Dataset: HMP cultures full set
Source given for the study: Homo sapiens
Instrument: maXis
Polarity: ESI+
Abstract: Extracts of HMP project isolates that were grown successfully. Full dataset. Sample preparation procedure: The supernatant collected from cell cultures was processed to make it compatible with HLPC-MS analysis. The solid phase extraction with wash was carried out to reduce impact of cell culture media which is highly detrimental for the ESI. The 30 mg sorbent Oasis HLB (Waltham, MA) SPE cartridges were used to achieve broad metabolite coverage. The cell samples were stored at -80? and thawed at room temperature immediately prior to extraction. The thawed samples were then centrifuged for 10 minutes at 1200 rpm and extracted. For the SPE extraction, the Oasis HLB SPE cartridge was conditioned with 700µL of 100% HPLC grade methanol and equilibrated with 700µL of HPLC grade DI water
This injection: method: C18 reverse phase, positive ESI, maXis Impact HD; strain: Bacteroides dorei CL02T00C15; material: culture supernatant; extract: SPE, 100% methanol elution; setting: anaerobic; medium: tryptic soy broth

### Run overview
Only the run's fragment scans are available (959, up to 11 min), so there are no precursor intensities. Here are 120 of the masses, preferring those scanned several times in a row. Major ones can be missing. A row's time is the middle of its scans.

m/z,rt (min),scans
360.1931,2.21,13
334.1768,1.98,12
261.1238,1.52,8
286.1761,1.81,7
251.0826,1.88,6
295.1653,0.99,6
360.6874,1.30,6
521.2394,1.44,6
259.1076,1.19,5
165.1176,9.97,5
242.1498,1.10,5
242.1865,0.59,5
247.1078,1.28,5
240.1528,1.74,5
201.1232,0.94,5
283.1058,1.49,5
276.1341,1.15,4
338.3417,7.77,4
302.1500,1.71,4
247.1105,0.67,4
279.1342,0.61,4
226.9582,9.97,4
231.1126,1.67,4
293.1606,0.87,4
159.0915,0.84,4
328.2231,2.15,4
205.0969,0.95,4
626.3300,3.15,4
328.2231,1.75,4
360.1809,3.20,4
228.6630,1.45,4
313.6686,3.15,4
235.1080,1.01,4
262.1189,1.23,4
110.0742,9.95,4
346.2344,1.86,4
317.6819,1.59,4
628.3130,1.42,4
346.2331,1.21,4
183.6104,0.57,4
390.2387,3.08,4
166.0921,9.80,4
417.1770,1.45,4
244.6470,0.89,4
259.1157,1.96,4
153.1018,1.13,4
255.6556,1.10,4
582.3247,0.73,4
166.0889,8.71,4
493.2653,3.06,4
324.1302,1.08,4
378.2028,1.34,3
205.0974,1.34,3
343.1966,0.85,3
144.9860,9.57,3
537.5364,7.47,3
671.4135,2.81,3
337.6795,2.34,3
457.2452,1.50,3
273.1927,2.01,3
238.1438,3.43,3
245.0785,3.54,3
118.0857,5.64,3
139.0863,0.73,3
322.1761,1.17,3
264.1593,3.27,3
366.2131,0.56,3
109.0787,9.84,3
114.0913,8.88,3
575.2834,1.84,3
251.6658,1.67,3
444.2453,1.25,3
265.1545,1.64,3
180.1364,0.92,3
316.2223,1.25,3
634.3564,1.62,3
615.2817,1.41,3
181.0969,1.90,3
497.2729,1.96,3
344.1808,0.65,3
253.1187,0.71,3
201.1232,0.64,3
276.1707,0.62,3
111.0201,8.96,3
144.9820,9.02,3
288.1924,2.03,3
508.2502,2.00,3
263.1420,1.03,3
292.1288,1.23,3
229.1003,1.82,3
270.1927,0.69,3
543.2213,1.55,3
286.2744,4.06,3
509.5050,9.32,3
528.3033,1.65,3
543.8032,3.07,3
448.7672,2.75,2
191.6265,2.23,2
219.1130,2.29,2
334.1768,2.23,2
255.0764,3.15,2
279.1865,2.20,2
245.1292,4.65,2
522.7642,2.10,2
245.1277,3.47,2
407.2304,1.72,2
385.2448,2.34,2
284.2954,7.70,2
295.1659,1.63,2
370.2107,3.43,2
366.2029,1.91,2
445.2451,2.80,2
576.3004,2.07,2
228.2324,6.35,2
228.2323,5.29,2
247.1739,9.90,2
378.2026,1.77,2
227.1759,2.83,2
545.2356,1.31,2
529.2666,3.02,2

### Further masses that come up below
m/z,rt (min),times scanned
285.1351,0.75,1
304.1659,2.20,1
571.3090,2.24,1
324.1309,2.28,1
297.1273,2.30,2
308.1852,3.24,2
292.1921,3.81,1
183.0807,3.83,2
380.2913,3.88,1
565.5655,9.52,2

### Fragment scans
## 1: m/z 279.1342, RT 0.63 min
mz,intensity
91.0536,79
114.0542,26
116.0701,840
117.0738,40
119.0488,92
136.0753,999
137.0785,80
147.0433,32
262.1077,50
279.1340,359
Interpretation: Neutral formula C14H18N2O4 ([M+H]+); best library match tyrosyl-proline, SMILES NC(Cc1ccc(O)cc1)C(=O)N1CCCC1C(=O)O.
Peak assignments: 91.0536 = C7H7+ benzyl/tropylium; 114.0542 = C5H8NO2+ (piece *N1CCCC1C(=O)O); 116.0701 = C5H10NO2+ (piece *N1CCCC1C(=O)O); 119.0488 = C8H7O+ (loss of C6H12N2O3); 136.0753 = C8H10NO+ tyrosine immonium; 147.0433 = C9H7O2+ (loss of C5H12N2O2); 262.1077 = C14H16NO4+ (loss of NH3); 279.1340 = precursor

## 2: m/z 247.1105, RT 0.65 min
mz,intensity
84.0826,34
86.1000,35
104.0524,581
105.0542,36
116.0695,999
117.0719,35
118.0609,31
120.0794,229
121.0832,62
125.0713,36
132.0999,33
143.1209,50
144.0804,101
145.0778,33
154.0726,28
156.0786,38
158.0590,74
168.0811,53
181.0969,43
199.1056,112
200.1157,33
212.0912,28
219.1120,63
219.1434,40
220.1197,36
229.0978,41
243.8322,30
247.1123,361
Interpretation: [M+H]+ of C10H18N2O3S; probably Methionylproline, CSCCC(N)C(=O)N1CCCC1C(=O)O or a near isomer.
Peak assignments: 104.0524 = C4H10NS+ (loss of C6H9NO3); 116.0695 = C5H10NO2+ (loss of C5H9NOS); 144.0804 = C10H10N+; 181.0969 = C9H13N2O2+; 199.1056 = C9H15N2O3+ (loss of CH4S); 247.1123 = precursor

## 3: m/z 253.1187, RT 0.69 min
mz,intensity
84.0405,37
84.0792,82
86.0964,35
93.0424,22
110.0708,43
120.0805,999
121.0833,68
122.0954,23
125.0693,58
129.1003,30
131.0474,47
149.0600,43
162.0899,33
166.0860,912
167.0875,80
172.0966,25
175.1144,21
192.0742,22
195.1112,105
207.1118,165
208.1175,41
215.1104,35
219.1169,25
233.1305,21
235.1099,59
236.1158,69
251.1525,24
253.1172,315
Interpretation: Tentative: Ser-phe (C12H16N2O4, [M+H]+), NC(CO)C(=O)NC(Cc1ccccc1)C(=O)O, or a close isomer.
Peak assignments: 86.0964 = C5H12N+ (loss of C7H5NO4); 149.0600 = C9H9O2+ (loss of C3H8N2O2); 162.0899 = C10H12NO+ (loss of C2H5NO3); 166.0860 = C9H12NO2+ (loss of C3H5NO2); 195.1112 = C10H15N2O2+ (loss of C2H2O2); 207.1118 = C11H15N2O2+ (loss of CH2O2); 253.1172 = precursor

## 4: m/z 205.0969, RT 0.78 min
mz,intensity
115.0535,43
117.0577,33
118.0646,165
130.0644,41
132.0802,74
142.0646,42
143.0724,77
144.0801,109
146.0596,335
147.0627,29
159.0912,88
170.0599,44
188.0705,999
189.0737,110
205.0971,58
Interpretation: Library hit: Tryptophan; C11H12N2O2; [M+H]+; OC(=O)C(N)Cc1c[nH]c2ccccc12. Alternative with the same formula: O=C(O)CNCc1c[nH]c2ccccc12.
Peak assignments: 115.0535 = C9H7+ (loss of C2H6N2O2); 118.0646 = C8H8N+ (loss of C3H5NO2); 130.0644 = C9H8N+ (loss of C2H5NO2); 132.0802 = C9H10N+ (loss of C2H3NO2); 142.0646 = C10H8N+ (loss of CH5NO2); 144.0801 = C10H10N+ (loss of CH3NO2); 146.0596 = C9H8NO+ (loss of C2H5NO); 159.0912 = C10H11N2+ (loss of CH2O2); 170.0599 = C11H8NO+ (loss of H2O + NH3); 188.0705 = C11H10NO2+ (loss of NH3); 205.0971 = precursor

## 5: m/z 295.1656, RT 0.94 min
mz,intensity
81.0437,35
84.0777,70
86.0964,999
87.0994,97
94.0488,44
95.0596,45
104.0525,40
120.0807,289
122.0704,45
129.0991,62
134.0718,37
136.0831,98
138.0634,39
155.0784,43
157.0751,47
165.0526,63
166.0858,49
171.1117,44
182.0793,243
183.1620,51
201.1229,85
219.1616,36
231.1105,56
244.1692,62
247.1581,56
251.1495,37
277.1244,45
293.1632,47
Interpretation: [M+H]+ of C15H22N2O4; probably H-Leu-Tyr-OH, CC(C)CC(N)C(=O)NC(Cc1ccc(O)cc1)C(=O)O or a near isomer.
Peak assignments: 86.0964 = C5H12N+; 94.0488 = C2H8NO3+; 95.0596 = C5H7N2+; 157.0751 = C10H9N2+; 166.0858 = C9H12NO2+ (loss of C6H11NO2); 171.1117 = C8H15N2O2+ (loss of C7H8O2); 182.0793 = C9H12NO3+ (loss of C6H11NO); 201.1229 = C9H17N2O3+ (loss of C6H6O); 231.1105 = C13H15N2O2+
Chance of each structure for C15H22N2O4 [M+H]+: H-Leu-Tyr-OH, CC(C)CC(N)C(=O)NC(Cc1ccc(O)cc1)C(=O)O: 27%; Ile-Tyr, CCC(C)C(N)C(=O)NC(Cc1ccc(O)cc1)C(=O)O: 17%; something else: 56%

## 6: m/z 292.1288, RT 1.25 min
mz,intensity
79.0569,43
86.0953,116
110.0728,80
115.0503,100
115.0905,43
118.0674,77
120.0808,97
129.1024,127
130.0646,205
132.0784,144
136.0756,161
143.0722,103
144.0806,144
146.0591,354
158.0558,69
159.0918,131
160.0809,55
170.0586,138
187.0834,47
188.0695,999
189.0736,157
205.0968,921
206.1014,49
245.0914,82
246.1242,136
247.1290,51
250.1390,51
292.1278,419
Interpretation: [M+H]+ of C14H17N3O4; probably NC(CO)C(=O)NC(Cc1c[nH]c2ccccc12)C(=O)O or a near isomer.
Peak assignments: 86.0953 = C5H12N+; 115.0503 = C4H7N2O2+ (loss of C10H11NO2); 129.1024 = C6H13N2O+ (loss of C8H5NO3); 130.0646 = C9H8N+ (loss of C5H10N2O4); 136.0756 = C8H10NO+ (loss of C6H8N2O3); 143.0722 = C10H9N+•; 144.0806 = C10H10N+ (loss of C4H8N2O4); 146.0591 = C9H8NO+ (loss of C5H10N2O3); 158.0558 = C5H8N3O3+ (loss of C9H10O); 159.0918 = C10H11N2+ (loss of C4H7NO4); 170.0586 = C11H8NO+ (loss of C3H10N2O3); 188.0695 = C11H10NO2+ (loss of C3H8N2O2); 205.0968 = C11H13N2O2+ (loss of C3H5NO2); 245.0914 = C13H13N2O3+ (loss of CH5NO); 246.1242 = C13H16N3O2+ (loss of CH2O2); 292.1278 = precursor

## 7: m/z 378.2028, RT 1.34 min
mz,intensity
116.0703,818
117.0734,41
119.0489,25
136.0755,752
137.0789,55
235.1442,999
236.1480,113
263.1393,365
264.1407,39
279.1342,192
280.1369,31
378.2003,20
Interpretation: [M+H]+ of C19H27N3O5; probably Tyr-Val-Pro, CC(C)C(NC(=O)C(N)Cc1ccc(O)cc1)C(=O)N1CCCC1C(=O)O or a near isomer.
Peak assignments: 116.0703 = C5H10NO2+; 136.0755 = C8H10NO+; 235.1442 = C13H19N2O2+ (loss of C6H9NO3); 263.1393 = C14H19N2O3+ (loss of C5H9NO2); 279.1342 = C14H19N2O4+ (loss of C5H9NO); 378.2003 = precursor

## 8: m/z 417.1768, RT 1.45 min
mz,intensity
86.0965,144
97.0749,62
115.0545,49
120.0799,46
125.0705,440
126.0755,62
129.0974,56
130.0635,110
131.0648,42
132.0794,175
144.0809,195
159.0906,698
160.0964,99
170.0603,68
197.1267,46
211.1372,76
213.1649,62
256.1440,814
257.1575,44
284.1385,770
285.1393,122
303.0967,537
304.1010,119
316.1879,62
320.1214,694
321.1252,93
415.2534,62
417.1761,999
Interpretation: [M+H]+ of C20H24N4O6; probably O=C(O)CC(NC(=O)C(Cc1c[nH]c2ccccc12)NC(=O)C1CCCN1)C(=O)O or a near isomer.
Peak assignments: 86.0965 = C5H12N+; 97.0749 = C5H9N2+; 115.0545 = C9H7+; 125.0705 = C6H9N2O+; 130.0635 = C9H8N+; 132.0794 = C9H10N+; 144.0809 = C10H10N+; 159.0906 = C10H11N2+; 170.0603 = C11H8NO+; 197.1267 = C10H17N2O2+; 256.1440 = C15H18N3O+ (loss of C5H7NO5); 284.1385 = C16H18N3O2+ (loss of C4H7NO4); 303.0967 = C15H15N2O5+ (loss of C5H10N2O); 320.1214 = C15H18N3O5+ (loss of C5H7NO); 417.1761 = precursor

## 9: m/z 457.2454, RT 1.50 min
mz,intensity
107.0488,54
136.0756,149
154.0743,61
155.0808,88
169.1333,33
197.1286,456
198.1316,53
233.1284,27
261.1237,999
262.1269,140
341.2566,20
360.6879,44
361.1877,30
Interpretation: Tentatively Mabetailiamide, CC(C)C1NC(=O)C2CCCN2C(=O)C(Cc2ccc(O)cc2)NC(=O)C2CCCN2C1=O or a related isomer (C24H32N4O5, [M+H]+). Class: Carboxylic acids and derivatives.
Peak assignments: 107.0488 = C7H7O+; 136.0756 = C8H10NO+; 155.0808 = C7H11N2O2+; 197.1286 = C10H17N2O2+; 261.1237 = C14H17N2O3+ (loss of C10H16N2O2)

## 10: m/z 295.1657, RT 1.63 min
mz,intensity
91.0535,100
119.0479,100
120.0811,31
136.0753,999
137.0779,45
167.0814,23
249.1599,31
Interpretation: [M+H]+, C15H22N2O4, CC(C)CC(NC(=O)C(N)Cc1ccc(O)cc1)C(=O)O, H-Tyr-Leu-OH [level 2] The isomer H-Tyr-Ile-OH (CCC(C)C(NC(=O)C(N)Cc1ccc(O)cc1)C(=O)O) fits about as well.
Peak assignments: 91.0535 = C7H7+; 119.0479 = C8H7O+ (loss of C7H16N2O3); 136.0753 = C8H10NO+ (loss of C7H13NO3); 249.1599 = C14H21N2O2+ (loss of CH2O2)

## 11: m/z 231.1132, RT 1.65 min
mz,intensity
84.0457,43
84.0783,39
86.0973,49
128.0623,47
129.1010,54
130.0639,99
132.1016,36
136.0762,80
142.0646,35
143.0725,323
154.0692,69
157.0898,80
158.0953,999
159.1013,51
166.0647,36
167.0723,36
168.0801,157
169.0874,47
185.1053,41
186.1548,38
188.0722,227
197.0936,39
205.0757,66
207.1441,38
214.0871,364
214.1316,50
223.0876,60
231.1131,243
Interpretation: C13H14N2O2, [M+H]+: Tetrahydroharman-3-carboxylic acid or an isomer (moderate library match). CC1NC(C(=O)O)Cc2c1[nH]c1ccccc21.
Peak assignments: 130.0639 = C9H8N+ (loss of C4H7NO2); 143.0725 = C10H9N+•; 158.0953 = C11H12N+ (loss of C2H3NO2); 168.0801 = C12H10N+ (loss of CH5NO2); 214.0871 = C13H12NO2+ (loss of NH3); 231.1131 = precursor

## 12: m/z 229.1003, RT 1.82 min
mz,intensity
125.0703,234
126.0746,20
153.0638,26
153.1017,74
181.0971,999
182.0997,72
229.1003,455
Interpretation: Tentatively cyclo(methionylpropyl), CSCCC1NC(=O)C2CCCN2C1=O or a related isomer (C10H16N2O2S, [M+H]+).
Peak assignments: 125.0703 = C6H9N2O+ (loss of C4H8OS); 153.1017 = C8H13N2O+ (loss of C2H4OS); 181.0971 = C9H13N2O2+ (loss of CH4S); 229.1003 = precursor

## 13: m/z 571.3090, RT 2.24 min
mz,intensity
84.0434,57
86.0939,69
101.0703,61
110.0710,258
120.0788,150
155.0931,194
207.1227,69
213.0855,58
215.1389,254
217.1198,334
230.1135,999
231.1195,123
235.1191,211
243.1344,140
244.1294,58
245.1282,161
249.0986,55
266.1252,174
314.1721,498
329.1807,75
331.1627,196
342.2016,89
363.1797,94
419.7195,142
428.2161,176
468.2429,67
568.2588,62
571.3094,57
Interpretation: Tentatively CCC(C)C(NC(=O)C(N)CCC(=O)O)C(=O)NC(C(=O)N1CCCC1C(=O)NC(CC(N)=O)C(=O)O)C(C)C or a related isomer (C25H42N6O9, [M+H]+).
Peak assignments: 84.0434 = C4H6NO+; 101.0703 = C4H9N2O+; 110.0710 = C5H8N3+; 155.0931 = C6H11N4O+; 213.0855 = C9H13N2O4+; 215.1389 = C10H19N2O3+; 217.1198 = C10H13N6+; 230.1135 = C9H16N3O4+; 235.1191 = C11H15N4O2+; 244.1294 = C10H18N3O4+; 245.1282 = C14H17N2O2+; 342.2016 = C16H28N3O5+; 428.2161 = C23H30N3O5+; 468.2429 = C21H34N5O7+ (loss of C4H9NO2); 571.3094 = precursor
Chance of each structure for C25H42N6O9 [M+H]+: CCC(C)C(NC(=O)C(N)CCC(=O)O)C(=O)NC(C(=O)N1CCCC1C(=O)NC(CC(N)=O)C(=O)O)C(C)C: 13%; something else: 87%

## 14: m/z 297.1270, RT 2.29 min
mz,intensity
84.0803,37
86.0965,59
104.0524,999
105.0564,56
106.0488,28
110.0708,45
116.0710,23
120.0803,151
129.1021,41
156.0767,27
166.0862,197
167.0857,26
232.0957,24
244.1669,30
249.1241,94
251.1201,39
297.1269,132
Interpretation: Level 3: C14H20N2O3S | [M+H]+ | H-Met-Phe-OH or isomer | CSCCC(N)C(=O)NC(Cc1ccccc1)C(=O)O.
Peak assignments: 84.0803 = C5H10N+; 86.0965 = C5H12N+; 104.0524 = C4H10NS+ (loss of C10H11NO3); 116.0710 = C5H10NO2+ (loss of C9H11NOS); 166.0862 = C9H12NO2+ (loss of C5H9NOS); 167.0857 = C13H11+; 232.0957 = C13H14NO3+; 249.1241 = C13H17N2O3+ (loss of CH4S); 251.1201 = C13H19N2OS+ (loss of CH2O2); 297.1269 = precursor

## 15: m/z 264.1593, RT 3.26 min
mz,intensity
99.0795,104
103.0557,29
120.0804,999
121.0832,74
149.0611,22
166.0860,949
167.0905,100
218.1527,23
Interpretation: Phe-C6:0, C15H21NO3, [M+H]+, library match (level 2). SMILES CCCCCC(=O)NC(Cc1ccccc1)C(=O)O.
Peak assignments: 99.0795 = C6H11O+ (piece *C(=O)CCCCC); 166.0860 = C9H12NO2+ (piece *NC(Cc1ccccc1)C(=O)O); 218.1527 = C14H20NO+ (loss of CH2O2)

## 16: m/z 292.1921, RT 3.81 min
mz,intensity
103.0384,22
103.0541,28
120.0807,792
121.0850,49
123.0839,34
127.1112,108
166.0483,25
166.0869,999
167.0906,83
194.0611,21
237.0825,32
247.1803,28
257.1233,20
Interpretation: Level 3: C17H25NO3 | [M+H]+ | Phe-C8:0 or isomer | CCCCCCCC(=O)NC(Cc1ccccc1)C(=O)O.
Peak assignments: 103.0541 = C8H7+ (loss of C9H19NO3); 127.1112 = C8H15O+ (loss of C9H11NO2); 166.0869 = C9H12NO2+ (loss of C8H14O)

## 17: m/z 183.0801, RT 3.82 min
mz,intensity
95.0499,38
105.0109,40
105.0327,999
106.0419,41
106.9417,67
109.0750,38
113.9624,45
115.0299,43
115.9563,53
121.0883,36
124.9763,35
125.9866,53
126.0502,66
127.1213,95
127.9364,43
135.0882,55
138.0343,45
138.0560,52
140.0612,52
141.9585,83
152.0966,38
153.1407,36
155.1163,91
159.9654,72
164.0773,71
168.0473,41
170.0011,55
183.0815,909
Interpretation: [M+H]+ of C13H10O; best candidate, uncertain: Benzophenone, O=C(c1ccccc1)c1ccccc1. Class: Benzene and substituted derivatives.
Peak assignments: 105.0327 = C7H5O+ (loss of C6H6); 183.0815 = precursor
Chance of each structure for C13H10O [M+H]+: Benzophenone, O=C(c1ccccc1)c1ccccc1: 61%; something else: 39%

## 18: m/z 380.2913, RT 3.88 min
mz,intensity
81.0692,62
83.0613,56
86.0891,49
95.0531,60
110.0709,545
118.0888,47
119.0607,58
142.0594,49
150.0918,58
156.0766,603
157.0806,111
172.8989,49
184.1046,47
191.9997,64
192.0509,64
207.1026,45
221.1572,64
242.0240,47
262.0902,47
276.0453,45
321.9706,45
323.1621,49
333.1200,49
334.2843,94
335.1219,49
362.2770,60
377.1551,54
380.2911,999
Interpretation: Tentatively His-C15:0, CCCCCCCCCCCCCCC(=O)NC(Cc1ncc[nH]1)C(=O)O or a related isomer (C21H37N3O3, [M+H]+).
Peak assignments: 81.0692 = C6H9+; 83.0613 = C4H7N2+; 110.0709 = C5H8N3+; 119.0607 = C7H7N2+; 142.0594 = C5H8N3O2+; 150.0918 = C9H12NO+; 156.0766 = C6H10N3O2+; 334.2843 = C20H36N3O+ (loss of CH2O2); 362.2770 = C21H36N3O2+ (loss of H2O); 380.2911 = precursor
Chance of each structure for C21H37N3O3 [M+H]+: His-C15:0, CCCCCCCCCCCCCCC(=O)NC(Cc1ncc[nH]1)C(=O)O: 14%; something else: 86%

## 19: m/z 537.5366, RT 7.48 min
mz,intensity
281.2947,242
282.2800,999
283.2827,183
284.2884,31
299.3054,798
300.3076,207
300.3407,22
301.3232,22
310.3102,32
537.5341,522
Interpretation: Tentatively N-[2-(hexadecanoylamino)ethyl]hexadecanamide, CCCCCCCCCCCCCCCC(=O)NCCNC(=O)CCCCCCCCCCCCCCC or a related isomer (C34H68N2O2, [M+H]+).
Peak assignments: 281.2947 = C18H37N2+; 282.2800 = C18H36NO+; 299.3054 = C18H39N2O+; 537.5341 = precursor

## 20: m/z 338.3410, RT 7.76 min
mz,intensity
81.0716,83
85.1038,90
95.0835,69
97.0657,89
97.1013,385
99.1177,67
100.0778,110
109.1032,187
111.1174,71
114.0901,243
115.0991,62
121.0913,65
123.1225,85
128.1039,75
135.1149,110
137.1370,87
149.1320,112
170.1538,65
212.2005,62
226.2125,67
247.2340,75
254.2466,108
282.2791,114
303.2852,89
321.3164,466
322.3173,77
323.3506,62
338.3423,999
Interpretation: Likely the lipid FA 22:1 amide (C22H43NO, [M+H]+).
Peak assignments: 97.0657 = C6H9O+; 97.1013 = C7H13+; 99.1177 = C7H15+; 111.1174 = C8H15+; 114.0901 = C6H12NO+; 149.1320 = C11H17+; 170.1538 = C10H20NO+ (loss of C12H24); 212.2005 = C13H26NO+ (loss of C9H18); 254.2466 = C16H32NO+ (loss of C6H12); 282.2791 = C18H36NO+ (loss of C4H8); 321.3164 = C22H41O+ (loss of NH3); 338.3423 = precursor

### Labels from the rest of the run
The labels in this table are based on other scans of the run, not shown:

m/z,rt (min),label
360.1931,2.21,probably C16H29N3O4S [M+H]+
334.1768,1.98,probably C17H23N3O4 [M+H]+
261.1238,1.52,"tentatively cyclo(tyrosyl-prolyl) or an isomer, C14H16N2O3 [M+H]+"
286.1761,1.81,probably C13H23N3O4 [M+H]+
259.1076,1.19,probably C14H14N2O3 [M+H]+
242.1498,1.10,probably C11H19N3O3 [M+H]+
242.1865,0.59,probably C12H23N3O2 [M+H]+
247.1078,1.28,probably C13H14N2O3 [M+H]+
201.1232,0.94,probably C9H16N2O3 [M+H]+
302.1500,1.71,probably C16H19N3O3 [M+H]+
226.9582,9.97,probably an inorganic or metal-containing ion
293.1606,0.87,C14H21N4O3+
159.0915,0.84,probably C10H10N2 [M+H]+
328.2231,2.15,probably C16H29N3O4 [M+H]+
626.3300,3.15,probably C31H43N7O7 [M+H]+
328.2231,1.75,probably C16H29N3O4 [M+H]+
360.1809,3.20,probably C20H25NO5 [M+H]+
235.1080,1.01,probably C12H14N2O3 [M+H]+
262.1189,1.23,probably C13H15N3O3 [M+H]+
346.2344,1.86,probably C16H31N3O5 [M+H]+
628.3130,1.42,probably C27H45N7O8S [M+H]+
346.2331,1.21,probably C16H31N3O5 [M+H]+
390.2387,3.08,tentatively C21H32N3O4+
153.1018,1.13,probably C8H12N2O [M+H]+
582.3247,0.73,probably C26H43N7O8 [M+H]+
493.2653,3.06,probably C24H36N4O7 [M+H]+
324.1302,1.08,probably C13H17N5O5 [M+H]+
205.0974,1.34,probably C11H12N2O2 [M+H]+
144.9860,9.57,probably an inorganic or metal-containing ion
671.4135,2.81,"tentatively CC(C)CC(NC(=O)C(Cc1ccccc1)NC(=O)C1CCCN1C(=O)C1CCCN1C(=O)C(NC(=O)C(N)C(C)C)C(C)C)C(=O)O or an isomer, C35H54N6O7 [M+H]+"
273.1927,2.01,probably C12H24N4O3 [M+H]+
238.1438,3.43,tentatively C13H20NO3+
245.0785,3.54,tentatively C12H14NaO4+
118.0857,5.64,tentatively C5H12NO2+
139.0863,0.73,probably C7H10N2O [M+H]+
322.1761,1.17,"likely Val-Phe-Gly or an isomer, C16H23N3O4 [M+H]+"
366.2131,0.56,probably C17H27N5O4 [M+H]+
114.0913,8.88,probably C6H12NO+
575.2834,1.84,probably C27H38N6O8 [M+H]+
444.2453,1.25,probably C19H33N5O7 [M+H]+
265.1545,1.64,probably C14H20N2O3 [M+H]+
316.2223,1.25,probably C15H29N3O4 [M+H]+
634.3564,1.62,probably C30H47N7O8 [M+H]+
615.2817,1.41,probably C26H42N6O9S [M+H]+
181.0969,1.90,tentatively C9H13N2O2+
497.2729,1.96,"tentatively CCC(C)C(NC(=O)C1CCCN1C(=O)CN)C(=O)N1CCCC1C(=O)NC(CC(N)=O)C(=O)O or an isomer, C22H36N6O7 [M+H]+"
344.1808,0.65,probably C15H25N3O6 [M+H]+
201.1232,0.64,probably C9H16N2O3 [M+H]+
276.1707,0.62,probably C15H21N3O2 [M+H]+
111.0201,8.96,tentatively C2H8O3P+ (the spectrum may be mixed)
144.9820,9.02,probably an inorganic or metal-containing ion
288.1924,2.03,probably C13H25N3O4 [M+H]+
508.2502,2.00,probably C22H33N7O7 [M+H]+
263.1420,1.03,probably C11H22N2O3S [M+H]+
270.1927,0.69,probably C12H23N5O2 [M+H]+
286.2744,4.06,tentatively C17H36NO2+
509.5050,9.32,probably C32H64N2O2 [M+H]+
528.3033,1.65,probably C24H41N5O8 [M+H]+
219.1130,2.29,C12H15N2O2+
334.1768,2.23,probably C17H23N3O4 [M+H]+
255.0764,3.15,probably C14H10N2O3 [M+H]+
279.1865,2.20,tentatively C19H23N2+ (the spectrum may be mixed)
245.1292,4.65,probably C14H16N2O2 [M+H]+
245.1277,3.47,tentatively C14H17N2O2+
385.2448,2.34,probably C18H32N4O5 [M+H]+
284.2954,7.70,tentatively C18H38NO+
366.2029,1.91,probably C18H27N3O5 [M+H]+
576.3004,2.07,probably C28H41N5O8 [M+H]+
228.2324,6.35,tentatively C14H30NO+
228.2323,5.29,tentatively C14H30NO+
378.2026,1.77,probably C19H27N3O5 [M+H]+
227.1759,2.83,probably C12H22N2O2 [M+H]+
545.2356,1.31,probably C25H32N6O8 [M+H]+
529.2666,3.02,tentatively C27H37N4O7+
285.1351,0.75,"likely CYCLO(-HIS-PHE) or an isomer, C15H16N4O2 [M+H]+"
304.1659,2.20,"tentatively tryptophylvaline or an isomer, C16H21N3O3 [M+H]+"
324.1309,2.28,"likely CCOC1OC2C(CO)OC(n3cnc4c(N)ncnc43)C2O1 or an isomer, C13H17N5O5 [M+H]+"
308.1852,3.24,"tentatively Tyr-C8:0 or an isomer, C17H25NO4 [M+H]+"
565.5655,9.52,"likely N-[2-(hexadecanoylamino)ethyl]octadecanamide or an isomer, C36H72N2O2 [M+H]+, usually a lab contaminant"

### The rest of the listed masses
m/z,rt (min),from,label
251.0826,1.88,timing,probably [M+Na]+ of the molecule that gives 229.1003 (tentatively cyclo(methionylpropyl) or an isomer)
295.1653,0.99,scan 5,"likely H-Leu-Tyr-OH or an isomer, C15H22N2O4 [M+H]+"
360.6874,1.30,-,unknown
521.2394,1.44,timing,probably [2M+H]+ of the molecule that gives 261.1238 (tentatively cyclo(tyrosyl-prolyl) or an isomer)
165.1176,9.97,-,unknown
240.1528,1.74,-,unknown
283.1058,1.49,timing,probably [M+Na]+ of the molecule that gives 261.1238 (tentatively cyclo(tyrosyl-prolyl) or an isomer)
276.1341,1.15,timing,probably [M+NH4]+ of the molecule that gives 259.1076 (C14H14N2O3)
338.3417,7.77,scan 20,"likely FA 22:1 amide, C22H43NO [M+H]+, usually a lab contaminant"
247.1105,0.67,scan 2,"likely Methionylproline or an isomer, C10H18N2O3S [M+H]+"
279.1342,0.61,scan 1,"putatively tyrosyl-proline, C14H18N2O4 [M+H]+"
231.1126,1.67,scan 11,"tentatively Tetrahydroharman-3-carboxylic acid or an isomer, C13H14N2O2 [M+H]+"
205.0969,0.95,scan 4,"putatively Tryptophan or an isomer, C11H12N2O2 [M+H]+"
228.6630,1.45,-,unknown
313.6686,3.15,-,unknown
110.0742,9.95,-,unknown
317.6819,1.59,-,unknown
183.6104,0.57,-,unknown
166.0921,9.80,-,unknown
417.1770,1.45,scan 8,"likely O=C(O)CC(NC(=O)C(Cc1c[nH]c2ccccc12)NC(=O)C1CCCN1)C(=O)O or an isomer, C20H24N4O6 [M+H]+"
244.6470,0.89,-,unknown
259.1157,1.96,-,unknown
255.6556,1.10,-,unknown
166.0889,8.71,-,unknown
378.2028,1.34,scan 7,"likely Tyr-Val-Pro or an isomer, C19H27N3O5 [M+H]+"
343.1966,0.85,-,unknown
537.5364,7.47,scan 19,"tentatively N-[2-(hexadecanoylamino)ethyl]hexadecanamide or an isomer, C34H68N2O2 [M+H]+, usually a lab contaminant"
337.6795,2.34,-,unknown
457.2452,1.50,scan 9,"tentatively Mabetailiamide or an isomer, C24H32N4O5 [M+H]+"
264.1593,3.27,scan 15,"putatively Phe-C6:0, C15H21NO3 [M+H]+"
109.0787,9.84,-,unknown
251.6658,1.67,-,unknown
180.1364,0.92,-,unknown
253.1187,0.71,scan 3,"tentatively Ser-phe or an isomer, C12H16N2O4 [M+H]+"
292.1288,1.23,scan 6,"likely NC(CO)C(=O)NC(Cc1c[nH]c2ccccc12)C(=O)O or an isomer, C14H17N3O4 [M+H]+"
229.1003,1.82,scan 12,"tentatively cyclo(methionylpropyl) or an isomer, C10H16N2O2S [M+H]+"
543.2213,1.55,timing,probably [2M+Na]+ of the molecule that gives 261.1238 (tentatively cyclo(tyrosyl-prolyl) or an isomer)
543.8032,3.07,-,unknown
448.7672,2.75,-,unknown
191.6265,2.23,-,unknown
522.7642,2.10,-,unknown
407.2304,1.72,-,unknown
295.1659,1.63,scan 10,"putatively H-Tyr-Leu-OH or an isomer, C15H22N2O4 [M+H]+"
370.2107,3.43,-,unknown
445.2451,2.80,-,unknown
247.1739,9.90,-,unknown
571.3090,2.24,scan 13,"tentatively CCC(C)C(NC(=O)C(N)CCC(=O)O)C(=O)NC(C(=O)N1CCCC1C(=O)NC(CC(N)=O)C(=O)O)C(C)C or an isomer, C25H42N6O9 [M+H]+"
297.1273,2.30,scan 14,"tentatively H-Met-Phe-OH or an isomer, C14H20N2O3S [M+H]+"
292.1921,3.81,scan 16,"tentatively Phe-C8:0 or an isomer, C17H25NO3 [M+H]+"
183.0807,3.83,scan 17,"tentatively Benzophenone, C13H10O [M+H]+, usually a lab contaminant"
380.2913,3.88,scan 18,"tentatively His-C15:0 or an isomer, C21H37N3O3 [M+H]+"

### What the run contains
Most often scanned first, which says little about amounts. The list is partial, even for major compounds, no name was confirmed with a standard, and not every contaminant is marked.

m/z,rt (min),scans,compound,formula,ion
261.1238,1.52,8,tentatively cyclo(tyrosyl-prolyl) or an isomer,C14H16N2O3,[M+H]+
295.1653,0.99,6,likely H-Leu-Tyr-OH or an isomer,C15H22N2O4,[M+H]+
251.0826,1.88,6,tentatively cyclo(methionylpropyl) or an isomer,C10H16N2O2S,probably [M+Na]+
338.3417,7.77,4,"likely FA 22:1 amide, usually a lab contaminant",C22H43NO,[M+H]+
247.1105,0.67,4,likely Methionylproline or an isomer,C10H18N2O3S,[M+H]+
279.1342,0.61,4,putatively tyrosyl-proline,C14H18N2O4,[M+H]+
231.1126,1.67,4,tentatively Tetrahydroharman-3-carboxylic acid or an isomer,C13H14N2O2,[M+H]+
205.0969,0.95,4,putatively Tryptophan or an isomer,C11H12N2O2,[M+H]+
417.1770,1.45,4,likely O=C(O)CC(NC(=O)C(Cc1c[nH]c2ccccc12)NC(=O)C1CCCN1)C(=O)O or an isomer,C20H24N4O6,[M+H]+
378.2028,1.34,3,likely Tyr-Val-Pro or an isomer,C19H27N3O5,[M+H]+
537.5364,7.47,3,"tentatively N-[2-(hexadecanoylamino)ethyl]hexadecanamide or an isomer, usually a lab contaminant",C34H68N2O2,[M+H]+
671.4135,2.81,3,tentatively CC(C)CC(NC(=O)C(Cc1ccccc1)NC(=O)C1CCCN1C(=O)C1CCCN1C(=O)C(NC(=O)C(N)C(C)C)C(C)C)C(=O)O or an isomer,C35H54N6O7,[M+H]+
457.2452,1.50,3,tentatively Mabetailiamide or an isomer,C24H32N4O5,[M+H]+
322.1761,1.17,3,likely Val-Phe-Gly or an isomer,C16H23N3O4,[M+H]+
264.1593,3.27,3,putatively Phe-C6:0,C15H21NO3,[M+H]+
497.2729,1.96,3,tentatively CCC(C)C(NC(=O)C1CCCN1C(=O)CN)C(=O)N1CCCC1C(=O)NC(CC(N)=O)C(=O)O or an isomer,C22H36N6O7,[M+H]+
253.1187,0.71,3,tentatively Ser-phe or an isomer,C12H16N2O4,[M+H]+
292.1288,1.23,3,likely NC(CO)C(=O)NC(Cc1c[nH]c2ccccc12)C(=O)O or an isomer,C14H17N3O4,[M+H]+
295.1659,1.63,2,putatively H-Tyr-Leu-OH or an isomer,C15H22N2O4,[M+H]+
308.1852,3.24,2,tentatively Tyr-C8:0 or an isomer,C17H25NO4,[M+H]+
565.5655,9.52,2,"likely N-[2-(hexadecanoylamino)ethyl]octadecanamide or an isomer, usually a lab contaminant",C36H72N2O2,[M+H]+
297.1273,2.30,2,tentatively H-Met-Phe-OH or an isomer,C14H20N2O3S,[M+H]+
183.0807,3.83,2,"tentatively Benzophenone, usually a lab contaminant",C13H10O,[M+H]+
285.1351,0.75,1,likely CYCLO(-HIS-PHE) or an isomer,C15H16N4O2,[M+H]+
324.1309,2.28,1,likely CCOC1OC2C(CO)OC(n3cnc4c(N)ncnc43)C2O1 or an isomer,C13H17N5O5,[M+H]+
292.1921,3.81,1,tentatively Phe-C8:0 or an isomer,C17H25NO3,[M+H]+
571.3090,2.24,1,tentatively CCC(C)C(NC(=O)C(N)CCC(=O)O)C(=O)NC(C(=O)N1CCCC1C(=O)NC(CC(N)=O)C(=O)O)C(C)C or an isomer,C25H42N6O9,[M+H]+
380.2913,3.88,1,tentatively His-C15:0 or an isomer,C21H37N3O3,[M+H]+
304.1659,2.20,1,tentatively tryptophylvaline or an isomer,C16H21N3O3,[M+H]+